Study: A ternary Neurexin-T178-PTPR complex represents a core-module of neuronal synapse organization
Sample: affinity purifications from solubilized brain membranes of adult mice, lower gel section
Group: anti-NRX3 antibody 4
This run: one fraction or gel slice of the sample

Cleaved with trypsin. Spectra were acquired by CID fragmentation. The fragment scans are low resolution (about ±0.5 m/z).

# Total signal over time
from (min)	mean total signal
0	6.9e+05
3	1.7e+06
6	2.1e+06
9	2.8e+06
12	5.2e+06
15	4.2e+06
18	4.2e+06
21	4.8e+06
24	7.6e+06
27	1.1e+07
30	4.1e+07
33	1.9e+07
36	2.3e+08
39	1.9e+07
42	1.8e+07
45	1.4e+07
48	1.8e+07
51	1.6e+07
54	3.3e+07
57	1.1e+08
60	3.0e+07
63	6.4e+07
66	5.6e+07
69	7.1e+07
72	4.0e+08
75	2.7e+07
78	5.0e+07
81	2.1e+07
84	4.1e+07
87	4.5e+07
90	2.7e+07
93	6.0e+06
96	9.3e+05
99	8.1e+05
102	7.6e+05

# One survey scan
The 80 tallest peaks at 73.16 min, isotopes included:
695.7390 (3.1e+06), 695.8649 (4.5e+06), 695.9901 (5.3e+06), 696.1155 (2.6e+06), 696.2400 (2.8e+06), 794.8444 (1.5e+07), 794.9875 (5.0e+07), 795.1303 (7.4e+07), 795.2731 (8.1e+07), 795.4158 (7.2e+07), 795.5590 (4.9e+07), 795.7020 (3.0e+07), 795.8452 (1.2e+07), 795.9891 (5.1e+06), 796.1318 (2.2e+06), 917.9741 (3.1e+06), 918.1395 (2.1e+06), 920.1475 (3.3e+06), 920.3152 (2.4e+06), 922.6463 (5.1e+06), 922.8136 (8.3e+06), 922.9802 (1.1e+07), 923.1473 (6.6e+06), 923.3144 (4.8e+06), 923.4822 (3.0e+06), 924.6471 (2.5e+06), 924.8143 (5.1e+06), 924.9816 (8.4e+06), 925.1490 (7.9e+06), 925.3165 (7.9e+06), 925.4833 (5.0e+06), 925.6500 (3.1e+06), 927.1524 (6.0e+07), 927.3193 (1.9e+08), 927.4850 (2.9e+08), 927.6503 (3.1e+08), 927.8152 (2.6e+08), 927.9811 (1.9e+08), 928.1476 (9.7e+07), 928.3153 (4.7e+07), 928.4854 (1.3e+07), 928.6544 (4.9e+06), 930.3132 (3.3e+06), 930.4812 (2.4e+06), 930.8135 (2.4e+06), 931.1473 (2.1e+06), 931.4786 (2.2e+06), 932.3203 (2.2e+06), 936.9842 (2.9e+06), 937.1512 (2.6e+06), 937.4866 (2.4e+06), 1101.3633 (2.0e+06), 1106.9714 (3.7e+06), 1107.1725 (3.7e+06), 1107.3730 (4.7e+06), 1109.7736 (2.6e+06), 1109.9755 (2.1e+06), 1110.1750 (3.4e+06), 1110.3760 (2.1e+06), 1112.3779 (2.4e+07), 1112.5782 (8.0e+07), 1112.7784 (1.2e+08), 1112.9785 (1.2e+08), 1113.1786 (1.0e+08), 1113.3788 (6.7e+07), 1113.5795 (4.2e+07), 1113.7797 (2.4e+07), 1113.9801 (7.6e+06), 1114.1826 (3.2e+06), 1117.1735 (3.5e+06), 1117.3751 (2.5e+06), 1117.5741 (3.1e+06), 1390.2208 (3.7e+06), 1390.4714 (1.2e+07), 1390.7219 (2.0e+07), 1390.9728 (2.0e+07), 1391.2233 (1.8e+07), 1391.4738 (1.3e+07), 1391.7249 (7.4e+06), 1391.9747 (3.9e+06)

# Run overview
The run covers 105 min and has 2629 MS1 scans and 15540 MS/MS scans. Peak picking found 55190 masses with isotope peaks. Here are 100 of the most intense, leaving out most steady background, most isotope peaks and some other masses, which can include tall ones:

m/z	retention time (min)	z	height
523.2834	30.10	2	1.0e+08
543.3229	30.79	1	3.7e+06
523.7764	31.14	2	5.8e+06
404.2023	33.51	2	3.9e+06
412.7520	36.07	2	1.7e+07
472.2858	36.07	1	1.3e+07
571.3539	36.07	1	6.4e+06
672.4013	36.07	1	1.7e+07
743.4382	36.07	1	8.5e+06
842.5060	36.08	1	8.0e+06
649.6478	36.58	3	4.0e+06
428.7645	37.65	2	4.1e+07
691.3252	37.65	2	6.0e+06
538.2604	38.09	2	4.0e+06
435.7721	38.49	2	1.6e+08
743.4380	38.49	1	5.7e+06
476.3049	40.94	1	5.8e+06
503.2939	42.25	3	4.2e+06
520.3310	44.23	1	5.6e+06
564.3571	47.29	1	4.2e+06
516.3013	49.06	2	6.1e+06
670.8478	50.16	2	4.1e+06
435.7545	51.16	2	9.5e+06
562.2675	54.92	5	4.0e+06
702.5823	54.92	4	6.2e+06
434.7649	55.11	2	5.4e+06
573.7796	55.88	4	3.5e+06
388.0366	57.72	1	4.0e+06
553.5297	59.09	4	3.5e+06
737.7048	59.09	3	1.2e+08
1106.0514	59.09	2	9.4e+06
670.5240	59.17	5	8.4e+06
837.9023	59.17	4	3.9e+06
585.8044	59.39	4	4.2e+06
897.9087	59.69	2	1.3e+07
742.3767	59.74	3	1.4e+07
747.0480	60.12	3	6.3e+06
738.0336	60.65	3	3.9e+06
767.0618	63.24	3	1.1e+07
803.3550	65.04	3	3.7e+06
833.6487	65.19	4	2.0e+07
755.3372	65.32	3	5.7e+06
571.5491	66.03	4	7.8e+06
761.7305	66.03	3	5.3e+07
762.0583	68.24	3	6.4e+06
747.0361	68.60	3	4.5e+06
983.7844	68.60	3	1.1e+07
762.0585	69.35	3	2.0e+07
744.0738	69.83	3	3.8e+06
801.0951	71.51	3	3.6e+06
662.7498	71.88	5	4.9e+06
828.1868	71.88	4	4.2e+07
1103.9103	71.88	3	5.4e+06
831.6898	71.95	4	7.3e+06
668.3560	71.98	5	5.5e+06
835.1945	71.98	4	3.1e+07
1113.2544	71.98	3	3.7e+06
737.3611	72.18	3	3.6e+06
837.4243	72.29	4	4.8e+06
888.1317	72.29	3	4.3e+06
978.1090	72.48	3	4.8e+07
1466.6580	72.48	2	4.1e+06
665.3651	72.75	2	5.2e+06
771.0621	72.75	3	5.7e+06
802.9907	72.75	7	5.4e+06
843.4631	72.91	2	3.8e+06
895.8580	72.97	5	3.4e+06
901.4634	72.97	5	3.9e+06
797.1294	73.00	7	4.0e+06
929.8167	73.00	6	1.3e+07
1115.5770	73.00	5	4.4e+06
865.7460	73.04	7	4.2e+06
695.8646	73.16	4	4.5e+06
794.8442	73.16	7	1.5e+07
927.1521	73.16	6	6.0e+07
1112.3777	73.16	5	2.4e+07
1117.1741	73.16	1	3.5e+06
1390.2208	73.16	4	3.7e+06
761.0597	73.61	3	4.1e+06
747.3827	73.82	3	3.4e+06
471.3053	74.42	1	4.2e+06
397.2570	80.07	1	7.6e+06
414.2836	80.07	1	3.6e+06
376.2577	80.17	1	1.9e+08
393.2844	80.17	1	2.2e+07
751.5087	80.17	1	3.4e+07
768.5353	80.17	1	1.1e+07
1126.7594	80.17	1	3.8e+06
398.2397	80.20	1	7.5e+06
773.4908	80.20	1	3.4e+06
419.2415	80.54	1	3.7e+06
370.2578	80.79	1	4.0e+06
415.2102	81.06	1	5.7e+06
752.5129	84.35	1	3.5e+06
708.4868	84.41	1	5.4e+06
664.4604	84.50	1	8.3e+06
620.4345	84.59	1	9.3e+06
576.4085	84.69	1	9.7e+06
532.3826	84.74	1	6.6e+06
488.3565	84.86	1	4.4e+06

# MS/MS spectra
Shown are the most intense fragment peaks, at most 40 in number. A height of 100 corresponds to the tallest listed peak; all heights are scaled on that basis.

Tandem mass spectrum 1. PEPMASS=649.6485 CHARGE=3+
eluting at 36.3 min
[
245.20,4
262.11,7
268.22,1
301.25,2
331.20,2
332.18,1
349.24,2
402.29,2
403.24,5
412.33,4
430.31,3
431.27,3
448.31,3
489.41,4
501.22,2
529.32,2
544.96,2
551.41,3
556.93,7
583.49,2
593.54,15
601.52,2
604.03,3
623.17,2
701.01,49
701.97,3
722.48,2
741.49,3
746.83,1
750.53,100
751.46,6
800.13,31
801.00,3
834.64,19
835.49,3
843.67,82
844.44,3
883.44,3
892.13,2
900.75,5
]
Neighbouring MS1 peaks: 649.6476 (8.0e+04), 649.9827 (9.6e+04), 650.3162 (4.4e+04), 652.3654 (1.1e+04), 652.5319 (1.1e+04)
Assignments: 262.11 b2, 349.24 b3, 431.27 b4-NH3, 448.31 b4, 489.41 y5, 544.96 y10²⁺, 593.54 y11²⁺, 701.01 y13²⁺, 750.53 y14²⁺, 800.13 y15²⁺, 834.64 y16-H2O²⁺, 843.67 y16²⁺
ID: FNSVVTNPQGHYNPSTGK
Conf.: 0.90
Protein: Complement C1q subcomponent subunit C (C1qc, Q02105)

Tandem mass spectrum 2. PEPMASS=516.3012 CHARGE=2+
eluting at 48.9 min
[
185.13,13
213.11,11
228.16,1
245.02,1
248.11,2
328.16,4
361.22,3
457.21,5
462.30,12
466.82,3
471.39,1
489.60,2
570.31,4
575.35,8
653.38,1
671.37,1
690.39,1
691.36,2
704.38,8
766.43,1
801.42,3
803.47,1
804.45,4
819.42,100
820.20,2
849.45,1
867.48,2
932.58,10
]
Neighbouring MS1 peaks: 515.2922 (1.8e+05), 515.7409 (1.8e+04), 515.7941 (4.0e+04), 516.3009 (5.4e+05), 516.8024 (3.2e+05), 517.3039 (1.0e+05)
Assignments: 185.13 a2, 213.11 b2, 248.11 y2, 328.16 b3, 361.22 y3, 457.21 b4, 462.30 y4, 466.82 y8²⁺, 570.31 b5, 575.35 y5, 671.37 b6, 704.38 y6, 766.43 b7-H2O, 801.42 y7-H2O, 819.42 y7, 867.48 b8-H2O, 932.58 y8
ID: VLDELTLTK
Conf.: 0.99
Protein: Keratin, type I cytoskeletal 10 (KRT10, P13645, Homo sapiens) (or a close relative), a common contaminant

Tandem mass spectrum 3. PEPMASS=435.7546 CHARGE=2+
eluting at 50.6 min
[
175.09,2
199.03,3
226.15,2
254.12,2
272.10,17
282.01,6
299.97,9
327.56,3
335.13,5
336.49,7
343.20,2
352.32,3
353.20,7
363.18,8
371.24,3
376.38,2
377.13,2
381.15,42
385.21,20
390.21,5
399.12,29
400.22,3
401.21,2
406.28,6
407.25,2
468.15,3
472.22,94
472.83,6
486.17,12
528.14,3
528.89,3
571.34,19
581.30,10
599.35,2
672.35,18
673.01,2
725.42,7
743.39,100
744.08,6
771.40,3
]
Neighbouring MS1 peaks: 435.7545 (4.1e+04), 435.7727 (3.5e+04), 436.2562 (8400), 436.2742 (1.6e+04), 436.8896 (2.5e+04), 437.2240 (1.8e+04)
Assignments: 175.09 y1, 254.12 y2-H2O, 272.10 y2, 371.24 a4, 381.15 b4-H2O, 385.21 y3, 399.12 b4, 468.15 b5-H2O, 472.22 y4, 486.17 b5, 571.34 a6, 581.30 b6-H2O, 599.35 b6
ID: AVVESLPR
Conf.: 0.70
Other candidates: AVEVSLPR (prob. 0.30)
These differ by one swap of neighbours.
Protein: E3 ubiquitin-protein ligase RNF181 (Rnf181, Q9CY62), if the peptide is right

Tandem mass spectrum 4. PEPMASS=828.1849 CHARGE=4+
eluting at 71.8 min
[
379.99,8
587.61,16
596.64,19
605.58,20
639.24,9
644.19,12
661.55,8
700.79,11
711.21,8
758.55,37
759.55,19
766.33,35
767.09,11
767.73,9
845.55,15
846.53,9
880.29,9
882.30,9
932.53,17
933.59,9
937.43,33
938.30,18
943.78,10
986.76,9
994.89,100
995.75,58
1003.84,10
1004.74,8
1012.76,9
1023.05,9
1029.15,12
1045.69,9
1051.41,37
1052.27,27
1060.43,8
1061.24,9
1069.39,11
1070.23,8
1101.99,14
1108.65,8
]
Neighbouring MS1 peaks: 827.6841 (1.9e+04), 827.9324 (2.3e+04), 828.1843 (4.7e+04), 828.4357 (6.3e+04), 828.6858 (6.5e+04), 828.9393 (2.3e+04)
Assignments: 379.99 y7²⁺, 587.61 y11²⁺, 605.58 b11²⁺, 644.19 y12²⁺, 661.55 y6, 758.55 y7, 759.55 y7 iso1, 766.33 y14²⁺, 845.55 y8, 846.53 y8 iso1, 880.29 y16²⁺, 932.53 y9, 933.59 y9 iso1, 937.43 y17²⁺ or b8, 994.89 y18²⁺, 1012.76 b18²⁺, 1045.69 y10, 1051.41 y19²⁺, 1069.39 b19²⁺, 1101.99 y20²⁺, 1108.65 b10
ID: IITHPNFNGNTLDNDIMLIKLSSPATLNSR
Conf.: 0.90
Protein: Trypsin (P00761, Sus scrofa), a common contaminant

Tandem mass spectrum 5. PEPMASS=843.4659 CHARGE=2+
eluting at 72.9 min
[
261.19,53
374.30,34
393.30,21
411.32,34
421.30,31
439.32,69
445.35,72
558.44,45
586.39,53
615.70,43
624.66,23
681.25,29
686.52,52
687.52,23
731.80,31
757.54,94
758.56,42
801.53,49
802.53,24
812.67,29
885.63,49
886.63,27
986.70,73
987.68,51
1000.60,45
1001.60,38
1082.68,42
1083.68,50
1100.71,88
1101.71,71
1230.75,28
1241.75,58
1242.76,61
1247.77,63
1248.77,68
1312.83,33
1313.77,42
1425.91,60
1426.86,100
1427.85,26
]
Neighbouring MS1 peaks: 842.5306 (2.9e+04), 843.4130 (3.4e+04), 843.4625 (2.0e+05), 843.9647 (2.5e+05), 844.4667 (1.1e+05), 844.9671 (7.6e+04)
Assignments: 261.19 y3, 374.30 y4, 411.32 a4, 421.30 b4-H2O, 439.32 b4, 445.35 y5, 558.44 y6, 586.39 b5, 624.66 y12²⁺, 681.25 y13²⁺, 686.52 y7, 687.52 y7 iso1, 731.80 y14²⁺, 757.54 y8, 758.56 y8 iso1, 801.53 b7, 802.53 b7 iso1, 885.63 y9, 886.63 y9 iso1, 986.70 y10, 987.68 y10 iso1, 1000.60 b9, 1100.71 y11, 1101.71 y11 iso1, 1230.75 y12-NH3, 1241.75 b11, 1247.77 y12, 1312.83 b12, 1425.91 b13
ID: [-17.0265]-QLTIFNTQAQIAIGGK
Conf.: 0.99
Protein: Neurexin-3 (Nrxn3, Q6P9K9)

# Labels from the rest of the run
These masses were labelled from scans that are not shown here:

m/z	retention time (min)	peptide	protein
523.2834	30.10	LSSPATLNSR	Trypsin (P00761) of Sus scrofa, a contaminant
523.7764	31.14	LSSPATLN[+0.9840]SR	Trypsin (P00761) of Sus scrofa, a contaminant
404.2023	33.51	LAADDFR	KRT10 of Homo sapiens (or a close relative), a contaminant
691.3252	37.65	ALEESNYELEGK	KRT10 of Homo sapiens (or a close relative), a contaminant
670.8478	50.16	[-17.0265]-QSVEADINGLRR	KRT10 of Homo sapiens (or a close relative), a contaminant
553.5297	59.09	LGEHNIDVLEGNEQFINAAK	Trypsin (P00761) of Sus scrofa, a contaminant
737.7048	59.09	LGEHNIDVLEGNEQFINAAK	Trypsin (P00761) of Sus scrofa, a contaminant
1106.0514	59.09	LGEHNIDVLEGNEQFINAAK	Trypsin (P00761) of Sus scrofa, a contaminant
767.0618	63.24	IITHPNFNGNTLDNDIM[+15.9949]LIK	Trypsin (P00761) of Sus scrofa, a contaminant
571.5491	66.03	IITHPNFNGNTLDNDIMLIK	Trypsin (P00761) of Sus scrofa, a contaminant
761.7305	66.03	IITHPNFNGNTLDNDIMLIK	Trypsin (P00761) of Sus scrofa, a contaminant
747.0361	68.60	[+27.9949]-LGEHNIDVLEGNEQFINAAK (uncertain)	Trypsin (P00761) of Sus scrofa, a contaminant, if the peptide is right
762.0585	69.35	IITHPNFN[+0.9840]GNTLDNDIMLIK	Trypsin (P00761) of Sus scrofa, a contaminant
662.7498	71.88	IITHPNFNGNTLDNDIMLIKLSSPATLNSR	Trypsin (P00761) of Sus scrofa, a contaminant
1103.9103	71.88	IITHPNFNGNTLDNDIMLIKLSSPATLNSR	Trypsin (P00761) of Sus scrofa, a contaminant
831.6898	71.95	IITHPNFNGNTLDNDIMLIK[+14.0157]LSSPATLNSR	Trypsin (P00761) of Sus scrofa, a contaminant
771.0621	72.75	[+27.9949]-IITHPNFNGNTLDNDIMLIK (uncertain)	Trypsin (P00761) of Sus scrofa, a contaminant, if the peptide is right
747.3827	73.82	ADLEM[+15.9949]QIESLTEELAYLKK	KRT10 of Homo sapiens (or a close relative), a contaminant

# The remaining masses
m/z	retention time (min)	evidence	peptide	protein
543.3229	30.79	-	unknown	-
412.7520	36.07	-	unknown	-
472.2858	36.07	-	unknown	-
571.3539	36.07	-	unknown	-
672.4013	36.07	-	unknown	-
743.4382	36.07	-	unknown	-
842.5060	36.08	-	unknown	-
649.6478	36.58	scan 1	FNSVVTNPQGHYNPSTGK	C1qc
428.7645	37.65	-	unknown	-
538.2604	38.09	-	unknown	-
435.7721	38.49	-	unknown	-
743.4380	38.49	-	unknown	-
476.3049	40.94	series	probably a PEG-type polymer or detergent, one of a series 44.026 Da apart in neutral mass	-
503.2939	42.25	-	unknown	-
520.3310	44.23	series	probably a PEG-type polymer or detergent, one of a series 44.026 Da apart in neutral mass	-
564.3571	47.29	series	probably a PEG-type polymer or detergent, one of a series 44.026 Da apart in neutral mass	-
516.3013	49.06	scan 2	VLDELTLTK	KRT10 of Homo sapiens (or a close relative), a contaminant
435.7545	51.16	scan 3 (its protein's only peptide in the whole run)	AVVESLPR (uncertain)	Rnf181, if the peptide is right (rests on one peptide)
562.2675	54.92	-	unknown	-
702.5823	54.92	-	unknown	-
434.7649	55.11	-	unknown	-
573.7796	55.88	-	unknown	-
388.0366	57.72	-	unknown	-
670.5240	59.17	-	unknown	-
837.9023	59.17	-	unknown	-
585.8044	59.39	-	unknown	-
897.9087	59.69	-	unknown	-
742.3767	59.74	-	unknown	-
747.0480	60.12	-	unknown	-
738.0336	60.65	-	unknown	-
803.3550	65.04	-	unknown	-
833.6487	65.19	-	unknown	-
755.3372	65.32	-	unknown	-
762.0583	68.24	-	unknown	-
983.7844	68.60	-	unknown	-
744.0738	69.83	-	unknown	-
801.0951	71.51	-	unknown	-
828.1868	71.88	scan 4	IITHPNFNGNTLDNDIMLIKLSSPATLNSR	Trypsin (P00761) of Sus scrofa, a contaminant
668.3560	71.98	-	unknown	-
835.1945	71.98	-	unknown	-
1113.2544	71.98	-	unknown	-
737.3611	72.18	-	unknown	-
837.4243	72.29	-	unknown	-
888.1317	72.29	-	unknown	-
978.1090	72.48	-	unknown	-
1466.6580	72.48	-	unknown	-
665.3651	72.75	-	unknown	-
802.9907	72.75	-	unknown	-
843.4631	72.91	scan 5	[-17.0265]-QLTIFNTQAQIAIGGK	Nrxn3
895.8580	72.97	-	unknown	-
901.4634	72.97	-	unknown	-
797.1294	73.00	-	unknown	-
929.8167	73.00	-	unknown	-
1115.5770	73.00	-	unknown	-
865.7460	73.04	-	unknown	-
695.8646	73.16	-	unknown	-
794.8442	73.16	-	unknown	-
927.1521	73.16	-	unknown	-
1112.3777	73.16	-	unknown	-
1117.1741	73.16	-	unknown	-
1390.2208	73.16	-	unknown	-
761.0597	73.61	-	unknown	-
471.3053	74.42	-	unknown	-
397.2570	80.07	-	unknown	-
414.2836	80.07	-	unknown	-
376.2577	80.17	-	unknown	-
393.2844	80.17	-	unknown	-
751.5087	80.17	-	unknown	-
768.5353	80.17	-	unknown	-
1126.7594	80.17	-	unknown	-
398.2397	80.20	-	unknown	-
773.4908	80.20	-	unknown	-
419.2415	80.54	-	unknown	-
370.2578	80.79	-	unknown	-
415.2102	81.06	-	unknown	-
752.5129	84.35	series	probably a PEG-type polymer or detergent, one of a series 44.026 Da apart in neutral mass	-
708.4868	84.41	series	probably a PEG-type polymer or detergent, one of a series 44.026 Da apart in neutral mass	-
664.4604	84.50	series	probably a PEG-type polymer or detergent, one of a series 44.026 Da apart in neutral mass	-
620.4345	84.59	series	probably a PEG-type polymer or detergent, one of a series 44.026 Da apart in neutral mass	-
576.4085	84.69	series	probably a PEG-type polymer or detergent, one of a series 44.026 Da apart in neutral mass	-
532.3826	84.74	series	probably a PEG-type polymer or detergent, one of a series 44.026 Da apart in neutral mass	-
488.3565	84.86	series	probably a PEG-type polymer or detergent, one of a series 44.026 Da apart in neutral mass	-

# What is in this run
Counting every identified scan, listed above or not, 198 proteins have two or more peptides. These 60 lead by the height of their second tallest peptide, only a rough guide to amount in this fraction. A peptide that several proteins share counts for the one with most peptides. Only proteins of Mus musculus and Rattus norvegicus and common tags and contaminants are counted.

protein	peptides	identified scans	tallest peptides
Trypsin (P00761, Sus scrofa), a common contaminant	51	450	2.1e+08 1.2e+08 1.0e+08
Keratin, type I cytoskeletal 10 (KRT10, P13645, Homo sapiens), a common contaminant	50	132	6.4e+06 6.1e+06 6.0e+06
Keratin, type II cytoskeletal 1 (KRT1, P04264, Homo sapiens), a common contaminant	58	121	8.8e+06 3.3e+06 2.6e+06
Complement C1q subcomponent subunit B (C1qb, P14106)	10	22	4.2e+06 3.0e+06 2.4e+06
ADP/ATP translocase 1 (Slc25a4, P48962)	29	44	3.3e+06 2.7e+06 2.2e+06
Complement C1q subcomponent subunit C (C1qc, Q02105)	7	32	4.0e+06 2.6e+06 1.5e+06
Alpha-S1-casein (CSN1S1, P02662, Bos taurus), a common contaminant	9	13	2.5e+06 2.3e+06 1.7e+05
Cerebellin-1 (Cbln1, Q9R171)	13	39	2.2e+06 2.2e+06 1.0e+06
Neurexin-3 (Nrxn3, Q6P9K9)	53	107	3.8e+06 1.8e+06 1.5e+06
Keratin, type II cytoskeletal 2 epidermal (KRT2, P35908, Homo sapiens), a common contaminant	49	91	3.2e+06 1.8e+06 1.3e+06
Complement C1q subcomponent subunit A (C1qa, P98086)	9	22	3.1e+06 1.4e+06 1.1e+06
Albumin (ALB, P02769, Bos taurus), a common contaminant	33	69	1.7e+06 1.2e+06 9.3e+05
Actin, cytoplasmic 2 (Actg1, P63260) (or a close relative)	20	46	1.7e+06 1.2e+06 7.8e+05
Myelin proteolipid protein (Plp1, P60202)	8	16	1.8e+06 1.2e+06 1.1e+06
ADP/ATP translocase 2 (Slc25a5, P51881)	14	23	1.2e+06 1.0e+06 8.9e+05
Keratin, type I cytoskeletal 9 (KRT9, P35527, Homo sapiens), a common contaminant	32	55	2.0e+06 9.8e+05 3.9e+05
2',3'-cyclic-nucleotide 3'-phosphodiesterase (Cnp, P16330)	31	66	1.1e+06 8.6e+05 7.8e+05
Cerebellin-3 (Cbln3, Q9JHG0)	3	5	8.9e+05 8.0e+05 3.6e+05
If kappa light chain (Igkc, A2NHM3)	29	50	9.1e+05 7.7e+05 5.7e+05
ATP synthase F(1) complex subunit gamma, mitochondrial (Atp5f1c, Q91VR2)	10	17	9.5e+05 7.1e+05 6.9e+05
Keratin, type I cytoskeletal 16 (KRT16, P08779, Homo sapiens), a common contaminant	20	25	1.1e+06 6.7e+05 2.0e+05
Guanine nucleotide-binding protein G(o) subunit alpha (Gnao1, P18872)	16	32	8.7e+05 6.5e+05 6.5e+05
Glyceraldehyde-3-phosphate dehydrogenase (Gapdh, P16858)	13	24	5.2e+05 5.0e+05 3.0e+05
Solute carrier family 25 member 3 (Slc25a3, Q8VEM8)	14	20	6.7e+05 4.5e+05 3.8e+05
Ras-related protein Rab-3C (Rab3c, P62823)	6	8	4.5e+05 3.9e+05 3.6e+05
Gap junction alpha-1 protein (Gja1, P23242)	11	20	3.5e+05 3.5e+05 2.6e+05
Histone H4 (H4c1, P62806)	5	6	3.7e+05 3.5e+05 7.3e+04
Calcium/calmodulin-dependent protein kinase type II subunit alpha (Camk2a, P11798)	21	30	5.2e+05 3.4e+05 3.1e+05
Keratin, type II cytoskeletal 5 (KRT5, P13647, Homo sapiens), a common contaminant	22	30	3.5e+05 3.3e+05 3.0e+05
Keratin, type I cytoskeletal 14 (KRT14, P02533, Homo sapiens), a common contaminant	17	26	3.7e+05 3.2e+05 2.9e+05
Neurexophilin-1 (Nxph1, Q61200)	8	12	5.3e+05 2.8e+05 1.0e+05
Excitatory amino acid transporter 1 (Slc1a3, P56564)	3	4	5.2e+05 2.7e+05 1.0e+04
Immunoglobulin kappa chain variable 6-17 (Igkv6-17, P01633)	4	5	3.0e+05 2.4e+05 2.2e+05
Beta-casein (CSN2, P02666, Bos taurus), a common contaminant	3	5	1.1e+06 2.3e+05 5.5e+04
Immunoglobulin kappa variable 12-44 (Igkv12-44, A0A140T8M2)	2	2	3.2e+05 2.2e+05
Immunoglobulin kappa variable 5-48 (Igkv5-48, P01642)	2	2	2.0e+05 1.9e+05
Igk protein (Igk, I6L978)	2	2	4.4e+05 1.9e+05
Ig-like domain-containing protein (Q9D8L4)	10	15	3.3e+05 1.8e+05 1.2e+05
Sodium/potassium-transporting ATPase subunit beta-1 (Atp1b1, P14094)	7	11	3.5e+05 1.8e+05 1.1e+05
Beta-synuclein (Sncb, Q91ZZ3)	4	6	4.8e+05 1.8e+05 1.4e+05
Alpha-S2-casein (CSN1S2, P02663, Bos taurus), a common contaminant	4	4	3.1e+05 1.8e+05 1.9e+04
ATP synthase F(0) complex subunit f, mitochondrial (Atp5mf, P56135)	3	3	2.3e+05 1.8e+05 3.1e+04
Myelin basic protein (Mbp, P02688, Rattus norvegicus)	7	10	3.5e+05 1.7e+05 1.6e+05
Mitochondrial glutamate carrier 1 (Slc25a22, Q9D6M3)	11	12	1.6e+05 1.6e+05 1.3e+05
Acetyl-CoA acetyltransferase, mitochondrial (Acat1, Q8QZT1)	10	12	2.4e+05 1.6e+05 1.1e+05
Ubiquitin-ribosomal protein eS31 fusion protein (Rps27a, P62983) (or a close relative)	4	4	1.6e+05 1.5e+05 2.2e+04
trypsin (Try10, Q792Z1)	3	4	2.7e+06 1.5e+05 6.0e+04
Cytochrome c oxidase subunit NDUFA4 (Ndufa4, Q62425)	5	5	2.1e+05 1.4e+05 9.0e+04
Neurexin-1 (Nrxn1, Q9CS84)	9	16	1.6e+05 1.3e+05 1.0e+05
Non-selective voltage-gated ion channel VDAC1 (Vdac1, Q60932)	11	13	1.6e+05 1.3e+05 1.1e+05
Synaptotagmin-1 (Syt1, P46096)	9	11	1.3e+05 1.3e+05 1.1e+05
Alpha-synuclein (Snca, O55042)	7	10	1.1e+06 1.3e+05 1.3e+05
Mitochondrial 2-oxoglutarate/malate carrier protein (Slc25a11, Q9CR62)	8	9	3.9e+05 1.3e+05 1.1e+05
Anti-human Langerin 2G3 lambda chain (G0YP42)	5	9	2.2e+06 1.3e+05 1.1e+05
Guanine nucleotide-binding protein G(I)/G(S)/G(T) subunit beta-1 (Gnb1, P62874)	6	6	1.9e+05 1.3e+05 6.9e+04
Dermcidin (DCD, P81605, Homo sapiens), a common contaminant	5	6	1.6e+05 1.3e+05 1.2e+05
Cerebellin-4 (Cbln4, Q8BME9)	4	4	2.0e+05 1.3e+05 2.0e+04
Beta-lactoglobulin (LGB, P02754, Bos taurus), a common contaminant	9	11	1.7e+05 1.1e+05 8.4e+04
Sideroflexin-3 (Sfxn3, Q91V61)	7	7	1.8e+05 1.1e+05 8.2e+04
Immunoglobulin kappa variable 4-57 (Igkv4-57, A0A0A6YYE7)	4	7	2.1e+05 1.1e+05 8.3e+04